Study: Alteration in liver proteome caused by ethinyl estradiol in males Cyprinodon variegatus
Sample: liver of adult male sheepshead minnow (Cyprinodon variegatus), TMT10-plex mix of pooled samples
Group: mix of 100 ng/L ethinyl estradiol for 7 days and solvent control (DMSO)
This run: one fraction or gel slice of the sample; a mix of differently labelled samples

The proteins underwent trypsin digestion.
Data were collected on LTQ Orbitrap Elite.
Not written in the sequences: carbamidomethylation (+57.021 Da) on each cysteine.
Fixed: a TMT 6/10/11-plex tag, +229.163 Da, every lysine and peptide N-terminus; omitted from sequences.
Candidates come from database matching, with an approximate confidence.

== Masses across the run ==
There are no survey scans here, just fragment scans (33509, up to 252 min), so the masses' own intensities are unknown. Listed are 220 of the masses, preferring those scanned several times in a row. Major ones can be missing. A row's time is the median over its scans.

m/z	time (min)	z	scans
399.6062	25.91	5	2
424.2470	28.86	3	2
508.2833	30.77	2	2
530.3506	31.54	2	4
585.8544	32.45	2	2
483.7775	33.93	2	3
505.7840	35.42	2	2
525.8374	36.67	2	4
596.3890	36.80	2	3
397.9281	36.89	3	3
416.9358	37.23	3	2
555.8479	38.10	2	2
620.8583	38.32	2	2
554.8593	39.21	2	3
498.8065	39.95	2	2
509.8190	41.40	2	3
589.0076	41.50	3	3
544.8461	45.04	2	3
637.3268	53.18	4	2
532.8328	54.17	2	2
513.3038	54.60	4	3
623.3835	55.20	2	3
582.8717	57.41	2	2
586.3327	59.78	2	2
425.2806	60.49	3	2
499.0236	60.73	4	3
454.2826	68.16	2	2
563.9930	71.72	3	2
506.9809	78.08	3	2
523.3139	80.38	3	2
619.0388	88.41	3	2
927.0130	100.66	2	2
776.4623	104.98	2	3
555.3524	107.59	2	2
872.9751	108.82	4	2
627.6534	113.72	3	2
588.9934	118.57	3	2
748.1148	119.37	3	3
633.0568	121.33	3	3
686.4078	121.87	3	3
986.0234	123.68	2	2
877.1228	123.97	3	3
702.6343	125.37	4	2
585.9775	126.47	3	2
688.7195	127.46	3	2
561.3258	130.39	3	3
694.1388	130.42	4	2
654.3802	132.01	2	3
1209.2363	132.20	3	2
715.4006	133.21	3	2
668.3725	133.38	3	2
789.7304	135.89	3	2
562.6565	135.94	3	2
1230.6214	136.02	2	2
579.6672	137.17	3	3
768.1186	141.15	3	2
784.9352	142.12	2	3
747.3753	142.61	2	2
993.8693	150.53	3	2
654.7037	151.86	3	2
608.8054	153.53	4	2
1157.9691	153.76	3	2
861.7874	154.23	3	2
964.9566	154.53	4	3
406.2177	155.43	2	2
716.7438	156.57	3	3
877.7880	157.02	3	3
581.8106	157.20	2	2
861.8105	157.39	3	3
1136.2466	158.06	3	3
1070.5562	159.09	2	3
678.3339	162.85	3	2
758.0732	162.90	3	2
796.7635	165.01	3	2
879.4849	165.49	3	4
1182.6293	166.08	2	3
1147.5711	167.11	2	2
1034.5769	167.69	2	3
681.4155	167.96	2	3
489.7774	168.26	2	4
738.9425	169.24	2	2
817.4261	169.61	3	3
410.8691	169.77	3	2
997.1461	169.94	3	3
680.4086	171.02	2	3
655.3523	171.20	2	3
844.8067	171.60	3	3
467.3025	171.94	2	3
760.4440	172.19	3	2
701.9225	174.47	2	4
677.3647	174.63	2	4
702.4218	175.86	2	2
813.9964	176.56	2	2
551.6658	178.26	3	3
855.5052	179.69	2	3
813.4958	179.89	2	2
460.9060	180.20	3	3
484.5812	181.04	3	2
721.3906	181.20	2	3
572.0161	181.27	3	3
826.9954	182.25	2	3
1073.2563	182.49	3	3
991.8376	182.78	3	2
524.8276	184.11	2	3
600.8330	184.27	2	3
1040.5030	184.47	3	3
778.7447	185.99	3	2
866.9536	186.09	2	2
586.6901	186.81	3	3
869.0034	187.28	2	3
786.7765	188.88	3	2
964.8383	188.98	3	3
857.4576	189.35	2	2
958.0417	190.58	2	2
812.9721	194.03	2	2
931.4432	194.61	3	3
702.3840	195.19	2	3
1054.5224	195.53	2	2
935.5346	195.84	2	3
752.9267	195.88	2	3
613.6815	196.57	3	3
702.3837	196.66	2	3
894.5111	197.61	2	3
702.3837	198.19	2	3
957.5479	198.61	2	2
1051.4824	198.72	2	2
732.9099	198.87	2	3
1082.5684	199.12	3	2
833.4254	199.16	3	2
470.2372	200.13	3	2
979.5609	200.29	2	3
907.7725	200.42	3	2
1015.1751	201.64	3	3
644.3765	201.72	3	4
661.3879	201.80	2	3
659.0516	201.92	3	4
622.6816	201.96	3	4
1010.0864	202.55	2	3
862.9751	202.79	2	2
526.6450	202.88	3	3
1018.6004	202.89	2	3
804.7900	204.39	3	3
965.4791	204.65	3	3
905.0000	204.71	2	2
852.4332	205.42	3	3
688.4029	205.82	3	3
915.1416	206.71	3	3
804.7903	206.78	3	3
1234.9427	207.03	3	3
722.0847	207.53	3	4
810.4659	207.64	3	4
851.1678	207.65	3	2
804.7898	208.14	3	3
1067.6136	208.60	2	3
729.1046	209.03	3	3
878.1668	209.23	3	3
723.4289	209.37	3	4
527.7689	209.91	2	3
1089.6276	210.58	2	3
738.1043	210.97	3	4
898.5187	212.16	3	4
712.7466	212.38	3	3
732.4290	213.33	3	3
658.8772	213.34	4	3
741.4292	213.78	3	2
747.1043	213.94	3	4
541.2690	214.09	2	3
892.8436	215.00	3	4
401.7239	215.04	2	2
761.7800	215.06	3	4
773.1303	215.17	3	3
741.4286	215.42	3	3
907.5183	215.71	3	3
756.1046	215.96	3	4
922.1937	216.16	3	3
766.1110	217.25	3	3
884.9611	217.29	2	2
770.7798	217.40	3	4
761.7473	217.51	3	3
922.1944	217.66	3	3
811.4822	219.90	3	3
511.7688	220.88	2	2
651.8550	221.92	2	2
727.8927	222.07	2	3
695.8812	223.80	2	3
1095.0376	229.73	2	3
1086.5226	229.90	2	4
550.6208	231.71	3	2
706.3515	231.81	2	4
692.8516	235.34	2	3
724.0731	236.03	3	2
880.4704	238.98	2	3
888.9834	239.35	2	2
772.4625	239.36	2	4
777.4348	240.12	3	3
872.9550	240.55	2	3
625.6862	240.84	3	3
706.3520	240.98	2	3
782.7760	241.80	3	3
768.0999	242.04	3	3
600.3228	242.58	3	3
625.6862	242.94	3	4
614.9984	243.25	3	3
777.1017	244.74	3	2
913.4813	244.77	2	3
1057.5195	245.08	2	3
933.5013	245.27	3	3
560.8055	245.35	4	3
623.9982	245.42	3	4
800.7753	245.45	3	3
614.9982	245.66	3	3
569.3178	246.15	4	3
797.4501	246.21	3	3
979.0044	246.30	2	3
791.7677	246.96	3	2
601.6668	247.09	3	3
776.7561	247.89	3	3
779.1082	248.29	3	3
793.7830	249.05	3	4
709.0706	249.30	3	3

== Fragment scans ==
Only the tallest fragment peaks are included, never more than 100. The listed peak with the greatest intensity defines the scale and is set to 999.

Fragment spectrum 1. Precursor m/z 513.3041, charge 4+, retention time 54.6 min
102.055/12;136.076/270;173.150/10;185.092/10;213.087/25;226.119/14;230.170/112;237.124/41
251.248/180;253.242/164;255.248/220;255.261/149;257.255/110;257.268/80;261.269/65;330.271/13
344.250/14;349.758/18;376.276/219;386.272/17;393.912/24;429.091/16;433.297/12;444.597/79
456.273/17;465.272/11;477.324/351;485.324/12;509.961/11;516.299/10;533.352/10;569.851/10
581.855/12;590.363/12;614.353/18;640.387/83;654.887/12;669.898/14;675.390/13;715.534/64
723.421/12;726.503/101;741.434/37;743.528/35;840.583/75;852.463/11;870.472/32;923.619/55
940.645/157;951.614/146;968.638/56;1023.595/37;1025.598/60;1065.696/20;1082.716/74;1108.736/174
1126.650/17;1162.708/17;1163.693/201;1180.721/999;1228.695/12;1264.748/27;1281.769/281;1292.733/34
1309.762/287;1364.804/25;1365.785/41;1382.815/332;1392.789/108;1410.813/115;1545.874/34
Peaks accounted for: 102.06 [imm. E], 136.08 [imm. Y], 185.09 [int(PD-28)], 213.09 [int(PD)], 226.12 [int(PQ)], 230.17 [tag ion], 376.28 [y1], 386.27 [b1], 477.32 [y2], 533.35 [b5^2], 581.86 [b6-18^2], 640.39 [y3], 715.53 [a2], 723.42 [y4-18], 726.50 [b2-17], 741.43 [y4], 743.53 [b2], 840.58 [b3], 852.46 [y5-18], 870.47 [y5], 940.65 [a4], 951.61 [b4-17], 968.64 [b4], 1025.60 [parent^2], 1065.70 [b5], 1162.71 [b6-18], 1163.69 [b6-17], 1180.72 [b6], 1281.77 [a7], 1292.73 [b7-17], 1309.76 [b7], 1382.82 [a8], 1392.79 [b8-18], 1410.81 [b8]
Likeliest peptide: RKPQPDETYTK, near certain, 99%
Source protein: Glutathione S-transferase (A0A3Q2GP25)

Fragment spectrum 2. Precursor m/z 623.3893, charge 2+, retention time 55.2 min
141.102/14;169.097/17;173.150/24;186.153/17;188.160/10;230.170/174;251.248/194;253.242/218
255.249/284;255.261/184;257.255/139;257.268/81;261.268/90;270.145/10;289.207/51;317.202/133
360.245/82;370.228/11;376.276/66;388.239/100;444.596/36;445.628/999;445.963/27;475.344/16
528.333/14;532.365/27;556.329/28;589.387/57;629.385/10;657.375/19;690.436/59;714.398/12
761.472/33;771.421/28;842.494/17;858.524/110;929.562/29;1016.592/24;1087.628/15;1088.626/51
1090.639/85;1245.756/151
Peaks accounted for: 230.17 [tag ion], 270.15 [int(PAT)], 289.21 [a1], 317.20 [b1], 360.25 [a2], 370.23 [b2-18], 376.28 [y1], 388.24 [b2], 475.34 [y2], 528.33 [a4], 532.37 [y3], 556.33 [b4], 589.39 [y4], 629.39 [a5], 657.38 [b5], 690.44 [y5], 714.40 [b6], 761.47 [y6], 771.42 [b7], 858.52 [y7], 929.56 [y8], 1245.76 [parent]
Likeliest peptide: SAPATGGVK, very likely, 90%
Source protein: Core Histone H2A/H2B/H3 domain-containing protein (A0A3Q2DFY3)

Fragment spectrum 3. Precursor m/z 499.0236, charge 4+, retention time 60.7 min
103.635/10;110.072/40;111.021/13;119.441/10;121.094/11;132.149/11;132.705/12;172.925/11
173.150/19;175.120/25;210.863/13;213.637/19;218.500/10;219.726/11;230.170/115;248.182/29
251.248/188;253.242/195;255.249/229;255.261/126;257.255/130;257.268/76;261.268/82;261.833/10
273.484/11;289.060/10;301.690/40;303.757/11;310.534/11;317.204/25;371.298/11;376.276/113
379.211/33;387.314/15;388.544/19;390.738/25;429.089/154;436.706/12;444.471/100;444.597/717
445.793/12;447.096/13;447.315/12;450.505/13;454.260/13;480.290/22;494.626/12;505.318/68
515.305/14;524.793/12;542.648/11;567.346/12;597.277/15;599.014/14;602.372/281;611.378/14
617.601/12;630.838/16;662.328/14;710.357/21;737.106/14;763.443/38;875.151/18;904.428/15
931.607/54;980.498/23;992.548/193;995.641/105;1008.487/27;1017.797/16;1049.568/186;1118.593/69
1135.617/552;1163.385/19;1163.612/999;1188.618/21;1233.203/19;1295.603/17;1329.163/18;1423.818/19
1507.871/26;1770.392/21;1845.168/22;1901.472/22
Peaks accounted for: 110.07 [imm. H], 230.17 [tag ion], 301.69 [y3^2], 317.20 [b1], 376.28 [y1], 388.54 [b9^3], 390.74 [b5^2], 454.26 [b2], 505.32 [y2], 567.35 [b3], 602.37 [y3], 630.84 [b10^2], 763.44 [b5-17], 992.55 [b7], 1049.57 [b8], 1135.62 [a9], 1163.61 [b9]
Likeliest peptide: SHLGRPDGNPMPEK, near certain, 99%
Source protein: Phosphoglycerate kinase (A0A3Q2CFU7)

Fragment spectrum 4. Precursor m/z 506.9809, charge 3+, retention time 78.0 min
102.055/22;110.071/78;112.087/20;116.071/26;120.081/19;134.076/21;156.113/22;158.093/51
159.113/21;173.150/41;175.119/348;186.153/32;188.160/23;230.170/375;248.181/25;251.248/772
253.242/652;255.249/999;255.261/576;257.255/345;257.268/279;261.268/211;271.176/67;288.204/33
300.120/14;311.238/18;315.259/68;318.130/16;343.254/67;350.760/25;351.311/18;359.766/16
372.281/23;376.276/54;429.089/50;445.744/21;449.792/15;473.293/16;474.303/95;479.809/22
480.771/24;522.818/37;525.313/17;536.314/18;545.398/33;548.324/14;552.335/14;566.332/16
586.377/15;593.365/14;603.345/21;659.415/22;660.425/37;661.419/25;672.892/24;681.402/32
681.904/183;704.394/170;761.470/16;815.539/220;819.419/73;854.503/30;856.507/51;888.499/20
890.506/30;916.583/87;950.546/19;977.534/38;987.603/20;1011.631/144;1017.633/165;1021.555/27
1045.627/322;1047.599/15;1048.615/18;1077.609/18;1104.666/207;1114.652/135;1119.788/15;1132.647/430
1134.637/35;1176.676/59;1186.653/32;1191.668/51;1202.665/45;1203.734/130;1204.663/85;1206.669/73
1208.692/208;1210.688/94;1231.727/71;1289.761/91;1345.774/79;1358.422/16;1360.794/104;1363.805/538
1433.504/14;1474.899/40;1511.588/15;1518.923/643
Peaks accounted for: 102.06 [imm. E], 112.09 [imm. R-17], 158.09 [y1-17], 175.12 [y1], 230.17 [tag ion], 271.18 [y2-17], 288.20 [y2], 300.12 [int(TES-18)], 315.26 [a1], 318.13 [int(TES)], 343.25 [b1], 350.76 [b2^2], 449.79 [b4-18^2], 474.30 [y4], 603.35 [y5], 704.39 [y6], 815.54 [b3], 819.42 [y7], 916.58 [b4], 1017.63 [a5], 1045.63 [b5], 1114.65 [b6-18], 1176.68 [y8], 1203.73 [a7], 1231.73 [b7], 1518.92 [parent]
Likeliest peptide: LKDTESVIR, near certain, 99%
Source protein: Dynamin-like GTPase OPA1, mitochondrial (A0A3Q2C9K0)

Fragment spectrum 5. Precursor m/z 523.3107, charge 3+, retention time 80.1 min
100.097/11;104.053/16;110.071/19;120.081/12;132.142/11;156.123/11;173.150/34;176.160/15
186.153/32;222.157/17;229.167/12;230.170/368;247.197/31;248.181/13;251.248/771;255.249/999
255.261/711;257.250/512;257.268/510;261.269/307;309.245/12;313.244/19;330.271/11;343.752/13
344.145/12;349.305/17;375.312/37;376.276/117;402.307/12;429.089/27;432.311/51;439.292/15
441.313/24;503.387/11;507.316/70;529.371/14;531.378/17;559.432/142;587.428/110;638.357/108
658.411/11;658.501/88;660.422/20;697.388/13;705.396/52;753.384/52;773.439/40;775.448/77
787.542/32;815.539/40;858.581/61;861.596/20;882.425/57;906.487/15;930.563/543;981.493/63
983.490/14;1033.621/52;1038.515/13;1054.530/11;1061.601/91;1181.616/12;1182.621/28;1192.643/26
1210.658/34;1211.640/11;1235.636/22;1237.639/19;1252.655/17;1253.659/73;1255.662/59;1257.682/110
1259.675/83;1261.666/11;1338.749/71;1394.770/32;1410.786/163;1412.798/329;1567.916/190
Peaks accounted for: 104.05 [imm. M], 230.17 [tag ion], 343.75 [b2^2], 376.28 [y1], 507.32 [y2], 559.43 [a1], 587.43 [b1], 638.36 [y3], 658.50 [a2], 753.38 [y4], 787.54 [a3], 815.54 [b3], 882.43 [y5], 930.56 [b4], 981.49 [y6], 1061.60 [b5], 1192.64 [b6], 1567.92 [parent]
Likeliest peptide: KVEDMMK, near certain, 99%
Source protein: Eukaryotic translation elongation factor 2 (A0A3Q2CGD0)

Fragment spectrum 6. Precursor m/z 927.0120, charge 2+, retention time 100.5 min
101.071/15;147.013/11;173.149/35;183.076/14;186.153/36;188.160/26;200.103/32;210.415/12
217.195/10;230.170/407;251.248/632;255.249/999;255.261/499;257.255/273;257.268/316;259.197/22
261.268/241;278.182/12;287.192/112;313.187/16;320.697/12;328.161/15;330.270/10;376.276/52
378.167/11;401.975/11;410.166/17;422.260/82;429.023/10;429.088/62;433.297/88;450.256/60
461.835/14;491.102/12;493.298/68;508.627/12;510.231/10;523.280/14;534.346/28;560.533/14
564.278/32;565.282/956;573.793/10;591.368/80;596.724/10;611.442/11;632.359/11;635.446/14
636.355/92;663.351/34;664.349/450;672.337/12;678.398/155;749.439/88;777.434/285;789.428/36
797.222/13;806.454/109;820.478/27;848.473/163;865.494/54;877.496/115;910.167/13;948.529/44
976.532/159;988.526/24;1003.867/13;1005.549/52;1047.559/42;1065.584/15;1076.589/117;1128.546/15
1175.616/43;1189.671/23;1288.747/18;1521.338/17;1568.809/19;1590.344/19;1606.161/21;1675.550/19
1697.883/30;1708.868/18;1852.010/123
Peaks accounted for: 101.07 [imm. Q], 200.10 [int(AQ)], 230.17 [tag ion], 259.20 [a1], 287.19 [b1], 313.19 [int(IAQ)], 328.16 [int(QAQ)], 376.28 [y1], 378.17 [int(YDV)], 422.26 [a2], 433.30 [y2], 450.26 [b2], 534.35 [y3], 565.28 [b3], 591.37 [y4], 636.36 [y11-17^2], 664.35 [b4], 678.40 [y5], 749.44 [a5], 777.43 [b5], 789.43 [y6-17], 806.45 [y6], 820.48 [a6], 848.47 [b6], 877.50 [y7], 976.53 [b7], 988.53 [y8-17], 1005.55 [y8], 1047.56 [b8], 1076.59 [y9], 1175.62 [b9], 1189.67 [y10], 1288.75 [y11]
Likeliest peptide: GYDVIAQAQSGTGK, near certain, 99%
Source protein: RNA helicase (A0A3Q2EFN2)

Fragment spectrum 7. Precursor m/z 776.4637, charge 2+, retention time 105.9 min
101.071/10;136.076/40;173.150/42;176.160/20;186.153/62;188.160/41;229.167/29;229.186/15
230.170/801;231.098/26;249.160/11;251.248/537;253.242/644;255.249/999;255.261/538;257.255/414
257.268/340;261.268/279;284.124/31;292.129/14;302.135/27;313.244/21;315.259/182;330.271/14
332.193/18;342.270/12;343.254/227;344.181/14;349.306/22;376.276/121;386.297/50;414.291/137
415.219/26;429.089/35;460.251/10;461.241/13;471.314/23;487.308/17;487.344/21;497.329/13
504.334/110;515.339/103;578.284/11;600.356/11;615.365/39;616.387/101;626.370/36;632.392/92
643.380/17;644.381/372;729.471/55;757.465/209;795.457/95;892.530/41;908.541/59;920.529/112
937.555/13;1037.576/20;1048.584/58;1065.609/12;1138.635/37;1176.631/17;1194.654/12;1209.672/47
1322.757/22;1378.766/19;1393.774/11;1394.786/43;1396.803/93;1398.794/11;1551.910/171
Peaks accounted for: 101.07 [imm. Q], 136.08 [imm. Y], 230.17 [tag ion], 284.12 [int(ATE-18)], 302.14 [int(ATE)], 315.26 [a1], 343.25 [b1], 344.18 [int(TEL)], 376.28 [y1], 386.30 [a2], 414.29 [b2], 415.22 [int(ATEL)], 487.31 [y2-17], 487.34 [a3], 497.33 [b3-18], 504.33 [y2], 515.34 [b3], 615.37 [y3-17], 616.39 [a4], 626.37 [b4-18], 632.39 [y3], 644.38 [b4], 729.47 [a5], 757.47 [b5], 795.46 [y4], 892.53 [a6], 908.54 [y5], 920.53 [b6], 1037.58 [y6], 1048.58 [b7], 1138.64 [y7], 1209.67 [y8], 1551.91 [parent]
Likeliest peptide: LATELYQQK, near certain, 99%
Source protein: glutamine--fructose-6-phosphate transaminase (isomerizing) (A0A3Q2FRW6)

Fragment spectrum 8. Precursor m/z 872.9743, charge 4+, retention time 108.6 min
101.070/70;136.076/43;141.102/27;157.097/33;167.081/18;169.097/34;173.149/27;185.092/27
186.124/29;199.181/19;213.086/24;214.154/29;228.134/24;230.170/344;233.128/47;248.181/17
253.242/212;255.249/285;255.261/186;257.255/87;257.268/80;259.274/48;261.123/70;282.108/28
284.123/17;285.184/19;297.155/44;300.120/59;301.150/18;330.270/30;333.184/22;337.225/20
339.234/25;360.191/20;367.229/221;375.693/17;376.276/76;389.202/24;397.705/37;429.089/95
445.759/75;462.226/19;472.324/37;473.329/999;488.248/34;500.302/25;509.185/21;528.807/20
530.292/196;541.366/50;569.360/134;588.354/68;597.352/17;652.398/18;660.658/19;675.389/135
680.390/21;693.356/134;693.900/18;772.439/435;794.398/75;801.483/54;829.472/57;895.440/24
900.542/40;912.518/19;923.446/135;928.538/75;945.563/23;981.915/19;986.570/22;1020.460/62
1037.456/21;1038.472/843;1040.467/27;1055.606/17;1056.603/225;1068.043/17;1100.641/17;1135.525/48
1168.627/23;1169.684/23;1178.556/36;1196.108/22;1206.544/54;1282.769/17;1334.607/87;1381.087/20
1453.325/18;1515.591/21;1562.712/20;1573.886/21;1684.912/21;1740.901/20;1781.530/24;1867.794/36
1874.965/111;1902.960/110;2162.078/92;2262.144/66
Peaks accounted for: 101.07 [imm. Q], 136.08 [imm. Y], 141.10 [int(PA-28)], 157.10 [int(PS-28)], 167.08 [int(PS-18)], 169.10 [int(PA)], 185.09 [int(PS)], 213.09 [int(DP)], 228.13 [int(VQ)], 230.17 [tag ion], 233.13 [int(PY-28)], 261.12 [int(PY)], 282.11 [int(PSD-18)], 284.12 [int(DPA)], 297.16 [int(PAQ)], 300.12 [int(PSD)], 339.23 [a1], 360.19 [int(PYV)], 367.23 [b1], 376.28 [y1], 397.71 [b4^2], 462.23 [b5^2], 473.33 [y2], 488.25 [int(PYVQ)], 509.19 [int(YTED)], 530.29 [b2], 569.36 [int(PNK)], 588.35 [y3], 675.39 [y4], 693.36 [b3], 772.44 [y5], 794.40 [b4], 829.47 [int(PNKPY)], 923.45 [b5], 986.57 [y7], 1020.46 [b6-18], 1038.47 [b6], 1135.53 [b7], 1902.96 [b12], 2262.14 [b15]
Likeliest peptide: HYYTEDPAQPNKPYVQIITPSDPK, near certain, 99%
Source protein: Kynureninase (KYNU, A0A3Q2EKS6)

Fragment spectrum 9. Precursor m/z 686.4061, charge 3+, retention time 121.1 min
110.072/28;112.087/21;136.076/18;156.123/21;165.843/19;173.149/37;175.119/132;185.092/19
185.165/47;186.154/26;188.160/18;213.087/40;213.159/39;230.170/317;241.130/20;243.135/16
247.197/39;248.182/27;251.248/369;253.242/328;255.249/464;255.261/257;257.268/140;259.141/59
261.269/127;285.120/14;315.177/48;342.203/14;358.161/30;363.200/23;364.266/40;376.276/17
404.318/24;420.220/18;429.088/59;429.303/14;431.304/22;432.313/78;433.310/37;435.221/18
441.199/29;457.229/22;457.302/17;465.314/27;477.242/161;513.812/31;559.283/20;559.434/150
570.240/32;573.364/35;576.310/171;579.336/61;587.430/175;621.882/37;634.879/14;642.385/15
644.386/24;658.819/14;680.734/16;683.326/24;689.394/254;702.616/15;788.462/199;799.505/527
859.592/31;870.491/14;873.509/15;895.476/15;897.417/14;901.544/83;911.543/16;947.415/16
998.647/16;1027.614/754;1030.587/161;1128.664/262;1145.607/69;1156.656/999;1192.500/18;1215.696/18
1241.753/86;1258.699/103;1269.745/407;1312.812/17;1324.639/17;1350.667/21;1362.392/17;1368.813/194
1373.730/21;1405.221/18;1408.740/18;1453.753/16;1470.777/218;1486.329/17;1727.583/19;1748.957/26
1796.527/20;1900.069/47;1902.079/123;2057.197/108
Peaks accounted for: 112.09 [imm. R-17], 175.12 [y1], 185.09 [int(PD-28)], 185.17 [int(IV-28)], 213.09 [int(PD)], 213.16 [int(IV)], 230.17 [tag ion], 243.14 [int(EI)], 259.14 [y2-17], 342.20 [int(EIV)], 358.16 [int(IDE)], 363.20 [y3], 420.22 [y4], 441.20 [int(PDID)], 457.23 [int(DEIV)], 477.24 [y5], 559.28 [y6-17], 559.43 [a1], 570.24 [int(PDIDE)], 576.31 [y6], 587.43 [b1], 680.73 [parent-17^3], 683.33 [int(PDIDEI)], 689.39 [y7], 788.46 [y8], 799.51 [b3], 901.54 [y9], 1027.61 [b5], 1030.59 [y10], 1128.66 [a6], 1145.61 [y11], 1156.66 [b6], 1241.75 [a7], 1258.70 [y12], 1269.75 [b7], 1368.81 [b8], 1373.73 [y13], 1453.75 [y14-17], 1470.78 [y14], 2057.20 [parent]
Likeliest peptide: KPDIDEIVLVGGSTR, near certain, 99%
Source protein: Endoplasmic reticulum chaperone BIP (A0A3Q2EDD4)

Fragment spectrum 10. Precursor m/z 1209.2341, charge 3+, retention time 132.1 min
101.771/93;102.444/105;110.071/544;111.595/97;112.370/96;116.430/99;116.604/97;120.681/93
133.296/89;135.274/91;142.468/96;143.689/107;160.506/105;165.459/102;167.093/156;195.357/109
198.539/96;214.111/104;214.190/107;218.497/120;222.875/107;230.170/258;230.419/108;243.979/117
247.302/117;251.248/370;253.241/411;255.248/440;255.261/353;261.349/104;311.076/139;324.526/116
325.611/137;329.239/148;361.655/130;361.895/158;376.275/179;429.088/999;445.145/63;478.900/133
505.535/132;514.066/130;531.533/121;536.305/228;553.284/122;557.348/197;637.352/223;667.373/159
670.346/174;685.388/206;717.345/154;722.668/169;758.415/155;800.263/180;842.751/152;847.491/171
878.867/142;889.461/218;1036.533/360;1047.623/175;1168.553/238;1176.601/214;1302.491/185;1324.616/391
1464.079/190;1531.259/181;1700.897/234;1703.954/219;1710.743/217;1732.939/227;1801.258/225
Peaks accounted for: 110.07 [imm. H], 230.17 [tag ion], 329.24 [b1], 376.28 [y1], 536.31 [y2], 557.35 [b3], 637.35 [y3], 758.42 [b5], 847.49 [y5], 889.46 [b6], 1036.53 [b7], 1324.62 [b10], 1710.74 [y14]
Likeliest peptide: VLDNSMFCAGHLQGGVDSCQGDSGGPLTCK, very likely, 90%
Source protein: trypsin (A0A3Q2EB49)

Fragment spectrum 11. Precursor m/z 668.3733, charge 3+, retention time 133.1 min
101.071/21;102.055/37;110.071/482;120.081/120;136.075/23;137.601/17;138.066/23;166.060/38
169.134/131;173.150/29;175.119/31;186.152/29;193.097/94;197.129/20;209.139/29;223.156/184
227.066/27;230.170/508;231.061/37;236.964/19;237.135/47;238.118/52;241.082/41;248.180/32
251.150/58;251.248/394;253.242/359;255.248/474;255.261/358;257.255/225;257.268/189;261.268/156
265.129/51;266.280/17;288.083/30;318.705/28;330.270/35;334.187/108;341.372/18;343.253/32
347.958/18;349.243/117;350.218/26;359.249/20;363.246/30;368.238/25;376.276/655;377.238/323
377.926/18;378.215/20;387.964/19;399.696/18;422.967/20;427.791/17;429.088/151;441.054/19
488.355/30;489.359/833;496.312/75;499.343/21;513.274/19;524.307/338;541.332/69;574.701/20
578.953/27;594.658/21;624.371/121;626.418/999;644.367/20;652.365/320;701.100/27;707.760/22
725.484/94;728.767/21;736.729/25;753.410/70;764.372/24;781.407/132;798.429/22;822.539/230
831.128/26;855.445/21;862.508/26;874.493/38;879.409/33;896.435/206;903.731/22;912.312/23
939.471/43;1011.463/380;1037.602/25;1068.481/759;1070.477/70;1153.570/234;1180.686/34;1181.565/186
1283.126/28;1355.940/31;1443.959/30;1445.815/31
Peaks accounted for: 101.07 [imm. Q], 102.06 [imm. E], 110.07 [imm. H], 120.08 [imm. F], 169.13 [int(PV-28)], 197.13 [int(PV)], 209.14 [int(VH-28)], 223.16 [int(HI-28)], 230.17 [tag ion], 231.06 [int(DN(deam))], 237.14 [int(VH)], 251.15 [int(HI)], 288.08 [int(DN(deam)G)], 334.19 [int(PVH)], 349.24 [a1], 350.22 [int(VHI)], 359.25 [y1-17], 363.25 [y4^2], 376.28 [y1], 377.24 [b1], 489.36 [y2], 496.31 [a2], 524.31 [b2], 624.37 [a3], 626.42 [y3], 652.37 [b3], 725.48 [y4], 753.41 [a4], 781.41 [b4], 822.54 [y5], 879.41 [b5-17], 896.44 [b5], 1011.46 [b6], 1068.48 [b7], 1153.57 [a8], 1181.57 [b8]
Likeliest peptide: FFQEDN(deam)GLPVHIK, near certain, 99%
Source protein: Cytochrome c oxidase subunit 7A1, mitochondrial (A0A3Q2FM07)

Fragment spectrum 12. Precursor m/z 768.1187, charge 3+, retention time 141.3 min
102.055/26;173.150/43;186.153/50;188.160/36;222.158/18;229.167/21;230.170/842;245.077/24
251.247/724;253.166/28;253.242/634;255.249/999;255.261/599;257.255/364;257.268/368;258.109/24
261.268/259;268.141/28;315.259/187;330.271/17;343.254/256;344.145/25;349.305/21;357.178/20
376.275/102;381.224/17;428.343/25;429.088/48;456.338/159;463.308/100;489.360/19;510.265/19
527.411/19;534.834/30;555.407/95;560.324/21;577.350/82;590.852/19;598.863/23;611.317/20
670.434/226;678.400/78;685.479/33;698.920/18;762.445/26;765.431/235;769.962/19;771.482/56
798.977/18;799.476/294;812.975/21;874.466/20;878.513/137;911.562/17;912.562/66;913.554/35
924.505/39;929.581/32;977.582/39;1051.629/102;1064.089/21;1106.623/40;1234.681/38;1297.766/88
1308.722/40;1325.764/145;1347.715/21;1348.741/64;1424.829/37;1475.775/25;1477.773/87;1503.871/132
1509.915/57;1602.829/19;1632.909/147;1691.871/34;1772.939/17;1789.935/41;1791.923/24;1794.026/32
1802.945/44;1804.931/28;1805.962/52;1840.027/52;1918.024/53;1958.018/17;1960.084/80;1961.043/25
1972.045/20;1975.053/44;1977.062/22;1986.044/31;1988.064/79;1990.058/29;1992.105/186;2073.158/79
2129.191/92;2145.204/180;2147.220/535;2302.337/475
Peaks accounted for: 102.06 [imm. E], 230.17 [tag ion], 315.26 [a1], 343.25 [b1], 344.15 [int(VDE)], 357.18 [int(QEV)], 376.28 [y1], 428.34 [a2], 456.34 [b2], 463.31 [y2], 527.41 [a3], 534.83 [b7^2], 555.41 [b3], 560.32 [y3-17], 577.35 [y3], 598.86 [b8^2], 670.43 [b4], 678.40 [y4], 762.45 [parent-17^3], 765.43 [y5], 771.48 [a5], 799.48 [b5], 812.98 [b12^2], 874.47 [y13^2], 878.51 [y6], 912.56 [b6], 977.58 [y7], 1051.63 [b7-17], 1106.62 [y8], 1234.68 [y9], 1297.77 [a9], 1325.76 [b9], 1424.83 [b10], 1503.87 [y11], 1632.91 [y12], 1840.03 [b14], 1960.08 [y15], 2302.34 [parent]
Likeliest peptide: IIVDELRQEVISTNSK, near certain, 99%
Source protein: Small ribosomal subunit protein RACK1 (A0A3Q2DCN2)

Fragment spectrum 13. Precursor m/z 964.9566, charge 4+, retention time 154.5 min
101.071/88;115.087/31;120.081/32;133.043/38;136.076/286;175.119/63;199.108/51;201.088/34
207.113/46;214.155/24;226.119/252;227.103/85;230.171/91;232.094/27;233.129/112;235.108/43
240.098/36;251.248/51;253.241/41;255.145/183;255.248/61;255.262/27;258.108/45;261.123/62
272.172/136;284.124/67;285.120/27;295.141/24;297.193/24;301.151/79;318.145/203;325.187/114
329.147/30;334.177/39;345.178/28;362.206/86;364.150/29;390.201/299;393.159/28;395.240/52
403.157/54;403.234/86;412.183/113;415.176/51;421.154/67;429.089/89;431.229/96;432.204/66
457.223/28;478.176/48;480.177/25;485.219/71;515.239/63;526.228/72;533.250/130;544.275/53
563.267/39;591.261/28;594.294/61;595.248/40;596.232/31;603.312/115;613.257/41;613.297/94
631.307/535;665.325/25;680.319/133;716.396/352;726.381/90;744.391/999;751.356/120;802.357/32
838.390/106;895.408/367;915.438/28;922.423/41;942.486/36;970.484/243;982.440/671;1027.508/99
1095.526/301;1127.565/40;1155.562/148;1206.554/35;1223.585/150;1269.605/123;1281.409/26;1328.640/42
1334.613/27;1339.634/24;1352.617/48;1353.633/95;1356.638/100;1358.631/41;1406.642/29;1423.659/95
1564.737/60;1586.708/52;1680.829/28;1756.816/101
Peaks accounted for: 101.07 [imm. Q], 120.08 [imm. F], 133.04 [imm. C(cam)], 136.08 [imm. Y], 175.12 [y1], 199.11 [int(PE-28)], 201.09 [int(AE)], 207.11 [int(YA-28)], 226.12 [int(PQ)], 227.10 [int(PE)], 230.17 [tag ion], 232.09 [int(SGS)], 233.13 [int(PY-28)], 235.11 [int(YA)], 240.10 [int(EQ-18)], 255.15 [y2-17], 258.11 [int(EQ)], 261.12 [int(PY)], 272.17 [y2], 284.12 [int(PEG)], 318.15 [int(PYG)], 325.19 [int(PQV)], 329.15 [int(AEQ)], 334.18 [int(YGL)], 345.18 [int(LSGS)], 362.21 [a1], 364.15 [int(YAE)], 390.20 [b1], 412.18 [int(PEGQ)], 415.18 [y3-17], 421.15 [int(CPY)], 431.23 [int(PYGL)], 432.20 [y3], 478.18 [int(CPYG)], 485.22 [int(PQVC)], 515.24 [y4-18], 526.23 [int(PEGQN)], 533.25 [y4], 544.28 [b3], 594.29 [int(PYGLY)], 603.31 [a4], 613.26 [int(PEGQNS)], 613.30 [b4-18], 631.31 [b4], 665.33 [int(PYGLYA)], 680.32 [y5], 716.40 [a5], 726.38 [b5-18], 744.39 [b5], 751.36 [y6], 838.39 [y7], 895.41 [y8], 942.49 [a7], 970.48 [b7], 982.44 [y9], 1027.51 [b8], 1095.53 [y10], 1127.57 [a9], 1155.56 [b9], 1206.55 [y11-17], 1223.59 [y11], 1269.61 [b10], 1328.64 [a11], 1334.61 [y12-18], 1352.62 [y12], 1356.64 [b11], 1406.64 [y13-17], 1423.66 [y13], 1564.74 [b13-17], 1680.83 [b14]
Likeliest peptide: CPGSLPEGQNSPQVCPYGLYAEQLSGSAFTCPR, near certain, 99%
Source protein: Homogentisate 1,2-dioxygenase (A0A3Q2CKA6)

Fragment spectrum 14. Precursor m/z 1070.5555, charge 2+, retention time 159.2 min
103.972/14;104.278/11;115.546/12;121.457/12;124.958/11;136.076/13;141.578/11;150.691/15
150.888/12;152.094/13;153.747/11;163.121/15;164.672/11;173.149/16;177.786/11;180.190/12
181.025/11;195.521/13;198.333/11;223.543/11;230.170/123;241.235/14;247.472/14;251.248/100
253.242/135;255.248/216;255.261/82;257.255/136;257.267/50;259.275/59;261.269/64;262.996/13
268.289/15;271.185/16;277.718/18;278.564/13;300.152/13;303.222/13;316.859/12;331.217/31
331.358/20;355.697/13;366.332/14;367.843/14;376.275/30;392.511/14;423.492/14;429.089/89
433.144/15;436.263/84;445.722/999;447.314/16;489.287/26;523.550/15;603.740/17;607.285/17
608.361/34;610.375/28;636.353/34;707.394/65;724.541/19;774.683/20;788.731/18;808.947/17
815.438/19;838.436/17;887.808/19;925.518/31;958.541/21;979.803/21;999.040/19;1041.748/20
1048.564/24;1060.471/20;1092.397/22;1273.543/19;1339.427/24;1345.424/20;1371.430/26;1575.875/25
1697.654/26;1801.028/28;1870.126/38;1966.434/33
Peaks accounted for: 136.08 [imm. Y], 230.17 [tag ion], 303.22 [a1], 331.22 [b1], 376.28 [y1], 447.31 [y2], 489.29 [b3], 608.36 [a4], 610.38 [y3], 636.35 [b4], 707.39 [b5], 838.44 [b6], 925.52 [y6]
Likeliest peptide: TTGFAMVYDSLDYAK, very likely, 90%
Source protein: 40S ribosomal protein S24 (A0A3Q2D381)

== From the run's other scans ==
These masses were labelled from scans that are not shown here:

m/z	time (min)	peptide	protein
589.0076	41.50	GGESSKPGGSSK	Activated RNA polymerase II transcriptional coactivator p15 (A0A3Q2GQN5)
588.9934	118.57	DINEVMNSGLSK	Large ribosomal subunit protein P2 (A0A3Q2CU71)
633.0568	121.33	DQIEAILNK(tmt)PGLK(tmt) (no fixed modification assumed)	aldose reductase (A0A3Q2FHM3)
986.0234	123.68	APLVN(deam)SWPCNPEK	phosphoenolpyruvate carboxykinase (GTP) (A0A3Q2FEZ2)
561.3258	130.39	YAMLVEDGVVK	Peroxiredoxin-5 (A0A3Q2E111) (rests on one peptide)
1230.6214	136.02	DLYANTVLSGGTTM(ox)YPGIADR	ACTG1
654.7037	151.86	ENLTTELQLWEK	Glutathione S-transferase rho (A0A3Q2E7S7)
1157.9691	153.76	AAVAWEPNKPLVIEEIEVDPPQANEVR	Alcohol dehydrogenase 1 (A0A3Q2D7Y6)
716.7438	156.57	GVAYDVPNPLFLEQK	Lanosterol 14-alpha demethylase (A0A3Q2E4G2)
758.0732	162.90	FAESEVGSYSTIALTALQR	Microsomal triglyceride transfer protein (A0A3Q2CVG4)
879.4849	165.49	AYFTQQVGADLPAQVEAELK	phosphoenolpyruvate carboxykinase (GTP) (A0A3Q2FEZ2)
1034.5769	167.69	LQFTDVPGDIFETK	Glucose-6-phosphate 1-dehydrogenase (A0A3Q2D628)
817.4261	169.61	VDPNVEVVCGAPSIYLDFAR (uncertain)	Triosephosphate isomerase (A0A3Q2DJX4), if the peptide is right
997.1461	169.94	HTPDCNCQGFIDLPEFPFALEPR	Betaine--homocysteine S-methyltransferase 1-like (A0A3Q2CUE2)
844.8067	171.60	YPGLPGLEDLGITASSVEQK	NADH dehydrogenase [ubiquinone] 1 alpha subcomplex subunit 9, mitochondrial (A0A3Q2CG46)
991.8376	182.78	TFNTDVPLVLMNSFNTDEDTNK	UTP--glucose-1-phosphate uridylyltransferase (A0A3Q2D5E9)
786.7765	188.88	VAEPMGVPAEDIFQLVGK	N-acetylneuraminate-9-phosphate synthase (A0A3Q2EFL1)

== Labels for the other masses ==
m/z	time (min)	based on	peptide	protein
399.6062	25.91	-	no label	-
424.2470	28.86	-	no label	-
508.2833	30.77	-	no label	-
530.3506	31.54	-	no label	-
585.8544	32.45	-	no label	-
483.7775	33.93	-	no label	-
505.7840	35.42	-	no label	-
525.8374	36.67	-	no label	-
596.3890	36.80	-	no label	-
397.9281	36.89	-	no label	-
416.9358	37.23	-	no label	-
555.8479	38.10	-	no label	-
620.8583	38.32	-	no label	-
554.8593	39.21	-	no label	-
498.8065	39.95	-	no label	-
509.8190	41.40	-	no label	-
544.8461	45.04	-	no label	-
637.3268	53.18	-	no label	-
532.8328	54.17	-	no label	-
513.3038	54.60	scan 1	RKPQPDETYTK	Glutathione S-transferase (A0A3Q2GP25)
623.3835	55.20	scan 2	SAPATGGVK	Core Histone H2A/H2B/H3 domain-containing protein (A0A3Q2DFY3)
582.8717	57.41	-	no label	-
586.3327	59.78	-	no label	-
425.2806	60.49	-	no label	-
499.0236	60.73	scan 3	SHLGRPDGNPMPEK	Phosphoglycerate kinase (A0A3Q2CFU7)
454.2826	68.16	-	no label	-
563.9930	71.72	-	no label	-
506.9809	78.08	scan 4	LKDTESVIR	Dynamin-like GTPase OPA1, mitochondrial (A0A3Q2C9K0)
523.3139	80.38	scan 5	KVEDMMK	Eukaryotic translation elongation factor 2 (A0A3Q2CGD0)
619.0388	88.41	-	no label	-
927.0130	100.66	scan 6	GYDVIAQAQSGTGK	RNA helicase (A0A3Q2EFN2)
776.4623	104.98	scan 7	LATELYQQK	glutamine--fructose-6-phosphate transaminase (isomerizing) (A0A3Q2FRW6)
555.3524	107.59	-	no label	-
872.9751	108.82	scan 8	HYYTEDPAQPNKPYVQIITPSDPK	KYNU
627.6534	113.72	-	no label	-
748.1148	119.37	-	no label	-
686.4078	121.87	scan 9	KPDIDEIVLVGGSTR	Endoplasmic reticulum chaperone BIP (A0A3Q2EDD4)
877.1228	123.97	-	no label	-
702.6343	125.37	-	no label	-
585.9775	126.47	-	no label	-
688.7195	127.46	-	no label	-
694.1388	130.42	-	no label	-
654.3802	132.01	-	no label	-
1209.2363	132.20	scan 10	VLDNSMFCAGHLQGGVDSCQGDSGGPLTCK	trypsin (A0A3Q2EB49)
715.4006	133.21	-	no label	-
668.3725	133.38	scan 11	FFQEDN(deam)GLPVHIK	Cytochrome c oxidase subunit 7A1, mitochondrial (A0A3Q2FM07)
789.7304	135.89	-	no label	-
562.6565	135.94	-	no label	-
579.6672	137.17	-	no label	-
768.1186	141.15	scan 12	IIVDELRQEVISTNSK	Small ribosomal subunit protein RACK1 (A0A3Q2DCN2)
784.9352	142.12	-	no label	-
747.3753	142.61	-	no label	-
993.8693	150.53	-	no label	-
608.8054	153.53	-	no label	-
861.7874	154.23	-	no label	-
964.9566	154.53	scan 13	CPGSLPEGQNSPQVCPYGLYAEQLSGSAFTCPR	Homogentisate 1,2-dioxygenase (A0A3Q2CKA6)
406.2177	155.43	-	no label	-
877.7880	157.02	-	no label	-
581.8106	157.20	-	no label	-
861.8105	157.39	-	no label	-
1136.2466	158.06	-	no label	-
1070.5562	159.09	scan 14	TTGFAMVYDSLDYAK	40S ribosomal protein S24 (A0A3Q2D381)
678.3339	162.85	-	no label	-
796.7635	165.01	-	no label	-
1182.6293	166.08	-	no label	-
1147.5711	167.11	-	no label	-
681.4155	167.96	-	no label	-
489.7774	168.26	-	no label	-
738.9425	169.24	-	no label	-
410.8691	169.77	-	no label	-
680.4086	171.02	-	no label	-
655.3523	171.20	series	likely an ethoxylated polymer, in a series 44.026 Da apart in neutral mass	-
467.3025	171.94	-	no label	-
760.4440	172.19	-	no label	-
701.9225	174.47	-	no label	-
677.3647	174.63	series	likely an ethoxylated polymer, in a series 44.026 Da apart in neutral mass	-
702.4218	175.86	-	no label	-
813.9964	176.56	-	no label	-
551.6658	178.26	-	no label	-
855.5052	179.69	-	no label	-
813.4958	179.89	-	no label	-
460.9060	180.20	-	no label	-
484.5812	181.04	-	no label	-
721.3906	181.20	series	likely an ethoxylated polymer, in a series 44.026 Da apart in neutral mass	-
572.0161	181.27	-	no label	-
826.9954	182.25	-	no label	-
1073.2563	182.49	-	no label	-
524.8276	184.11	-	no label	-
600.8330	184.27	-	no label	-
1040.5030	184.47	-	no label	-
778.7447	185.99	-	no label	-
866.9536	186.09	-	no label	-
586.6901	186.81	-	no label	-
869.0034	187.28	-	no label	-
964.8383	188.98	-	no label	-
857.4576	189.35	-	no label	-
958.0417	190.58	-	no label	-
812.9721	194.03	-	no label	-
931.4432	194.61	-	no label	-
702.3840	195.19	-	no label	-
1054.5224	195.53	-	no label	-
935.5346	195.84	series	likely an ethoxylated polymer, in a series 44.026 Da apart in neutral mass	-
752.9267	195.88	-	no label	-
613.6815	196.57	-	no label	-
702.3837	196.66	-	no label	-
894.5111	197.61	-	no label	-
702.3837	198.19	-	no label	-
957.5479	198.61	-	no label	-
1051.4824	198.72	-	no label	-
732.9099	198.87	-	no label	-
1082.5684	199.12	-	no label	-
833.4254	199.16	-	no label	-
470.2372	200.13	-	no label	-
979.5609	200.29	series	likely an ethoxylated polymer, in a series 44.026 Da apart in neutral mass	-
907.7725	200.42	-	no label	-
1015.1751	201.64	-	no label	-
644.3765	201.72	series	likely an ethoxylated polymer, in a series 44.026 Da apart in neutral mass	-
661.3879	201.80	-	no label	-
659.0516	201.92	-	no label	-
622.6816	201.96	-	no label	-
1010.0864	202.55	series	likely an ethoxylated polymer, in a series 44.026 Da apart in neutral mass	-
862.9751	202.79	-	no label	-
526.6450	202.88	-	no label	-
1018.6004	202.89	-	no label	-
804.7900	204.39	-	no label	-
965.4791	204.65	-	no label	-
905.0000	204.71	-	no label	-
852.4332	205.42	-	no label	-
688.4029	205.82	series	likely an ethoxylated polymer, in a series 44.026 Da apart in neutral mass	-
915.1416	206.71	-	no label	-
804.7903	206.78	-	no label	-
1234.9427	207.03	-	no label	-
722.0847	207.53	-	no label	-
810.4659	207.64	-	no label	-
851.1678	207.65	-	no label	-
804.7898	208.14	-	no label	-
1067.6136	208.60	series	likely an ethoxylated polymer, in a series 44.026 Da apart in neutral mass	-
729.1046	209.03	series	likely an ethoxylated polymer, in a series 44.026 Da apart in neutral mass	-
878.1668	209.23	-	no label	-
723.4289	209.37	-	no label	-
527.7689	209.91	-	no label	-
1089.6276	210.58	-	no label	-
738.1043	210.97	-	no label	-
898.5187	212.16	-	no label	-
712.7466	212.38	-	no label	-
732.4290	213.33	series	likely an ethoxylated polymer, in a series 44.026 Da apart in neutral mass	-
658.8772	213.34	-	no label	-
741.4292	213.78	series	likely an ethoxylated polymer, in a series 44.026 Da apart in neutral mass	-
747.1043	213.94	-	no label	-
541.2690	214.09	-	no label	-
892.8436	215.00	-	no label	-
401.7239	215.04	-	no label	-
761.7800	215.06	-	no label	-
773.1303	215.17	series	likely an ethoxylated polymer, in a series 44.026 Da apart in neutral mass	-
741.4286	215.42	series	likely an ethoxylated polymer, in a series 44.026 Da apart in neutral mass	-
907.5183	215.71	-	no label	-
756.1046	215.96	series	likely an ethoxylated polymer, in a series 44.026 Da apart in neutral mass	-
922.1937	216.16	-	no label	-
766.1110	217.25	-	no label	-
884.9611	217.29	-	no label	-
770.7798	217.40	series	likely an ethoxylated polymer, in a series 44.026 Da apart in neutral mass	-
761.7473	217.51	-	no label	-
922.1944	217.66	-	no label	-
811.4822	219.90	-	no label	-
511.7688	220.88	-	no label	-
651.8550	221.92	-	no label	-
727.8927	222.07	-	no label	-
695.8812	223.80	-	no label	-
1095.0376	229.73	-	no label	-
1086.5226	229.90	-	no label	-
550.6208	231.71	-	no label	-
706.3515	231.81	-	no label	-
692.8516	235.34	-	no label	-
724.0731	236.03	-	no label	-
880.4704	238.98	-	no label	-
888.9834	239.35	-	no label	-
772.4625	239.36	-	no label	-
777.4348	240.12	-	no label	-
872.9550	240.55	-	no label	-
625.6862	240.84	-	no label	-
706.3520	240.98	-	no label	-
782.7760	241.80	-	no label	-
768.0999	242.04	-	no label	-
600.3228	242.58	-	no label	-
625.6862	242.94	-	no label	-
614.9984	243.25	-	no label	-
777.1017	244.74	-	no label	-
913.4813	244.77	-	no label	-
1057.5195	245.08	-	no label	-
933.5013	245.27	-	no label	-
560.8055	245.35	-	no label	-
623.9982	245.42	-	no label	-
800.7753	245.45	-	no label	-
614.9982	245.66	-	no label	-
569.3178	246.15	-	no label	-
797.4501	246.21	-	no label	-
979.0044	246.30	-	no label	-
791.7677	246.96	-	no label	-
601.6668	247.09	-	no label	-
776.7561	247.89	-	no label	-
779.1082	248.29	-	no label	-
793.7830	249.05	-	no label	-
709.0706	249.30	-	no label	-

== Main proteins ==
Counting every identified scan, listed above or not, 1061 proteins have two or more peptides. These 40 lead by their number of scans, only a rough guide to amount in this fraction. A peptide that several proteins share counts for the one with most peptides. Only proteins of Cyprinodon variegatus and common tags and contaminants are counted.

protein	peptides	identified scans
Fatty acid-binding protein, liver-type (A0A3Q2GN34)	20	104
Glyceraldehyde-3-phosphate dehydrogenase (A0A3Q2G876)	27	52
Fructose-bisphosphate aldolase (A0A3Q2GRH8)	33	51
Alpha-1,4 glucan phosphorylase (A0A3Q2CIL7)	29	49
Betaine--homocysteine S-methyltransferase 1-like (A0A3Q2CUE2)	22	44
Complement C3-like (A0A3Q2EAS2)	30	41
Pyruvate carboxylase (A0A3Q2FYH2)	25	37
4-hydroxyphenylpyruvate dioxygenase (A0A3Q2E635)	19	36
Fructose-1,6-bisphosphatase 1 (A0A3Q2C6C7)	18	34
Isocitrate dehydrogenase [NADP] (A0A3Q2C9H4)	15	34
Actin gamma 1 (ACTG1, A0A3Q2CCN4)	14	32
Eukaryotic translation elongation factor 2 (A0A3Q2CGD0)	19	30
Ribosome binding protein 1a (A0A3Q2ECP7)	24	29
UTP--glucose-1-phosphate uridylyltransferase (A0A3Q2D5E9)	15	29
Beta-enolase (A0A3Q2D3J9)	16	28
Malate dehydrogenase (A0A3Q2D570)	14	27
adenosylhomocysteinase (A0A3Q2DK66)	16	26
Glutathione S-transferase rho (A0A3Q2E7J5)	16	25
Heat shock protein 8 (A0A3Q2C716)	14	25
phosphoenolpyruvate carboxykinase (GTP) (A0A3Q2FEZ2)	14	25
Acyl-coenzyme A oxidase (A0A3Q2D1G6)	15	24
Apolipoprotein A-Ib (A0A3Q2D4Y7)	12	24
Hemoglobin subunit alpha-A (A0A3Q2D3G2)	10	24
Aspartate aminotransferase (A0A3Q2FD41)	18	23
Bile salt export pump (A0A3Q2GFL9)	13	23
Trypsin (P00761, Sus scrofa), a common contaminant	11	23
glutathione transferase (A0A3Q2FE54)	11	23
Methylmalonate-semialdehyde/malonate-semialdehyde dehydrogenase [acylating], mitochondrial (A0A3Q2EJU0)	18	22
ATP synthase subunit alpha (A0A3Q2G3Z7)	15	22
Aldehyde dehydrogenase 9 family, member A1a, tandem duplicate 2 (A0A3Q2CWT6)	15	22
Catalase (A0A3Q2EEA2)	13	22
Ribosomal protein L4 (A0A3Q2CHN4)	12	22
Endoplasmic reticulum chaperone BIP (A0A3Q2EDD4)	11	22
Aldehyde oxidase 6 (A0A3Q2DJQ9)	16	21
Hemoglobin subunit epsilon 1 (A0A3Q2D152)	9	21
Microsomal triglyceride transfer protein (A0A3Q2CVG4)	13	20
L-lactate dehydrogenase (A0A3Q2GQM8)	12	20
Peptidyl-prolyl cis-trans isomerase (A0A3Q2CMC8)	10	20
Glutamate dehydrogenase (A0A3Q2DEG7)	13	19
Tubulin alpha chain (A0A3Q2CGU9)	13	19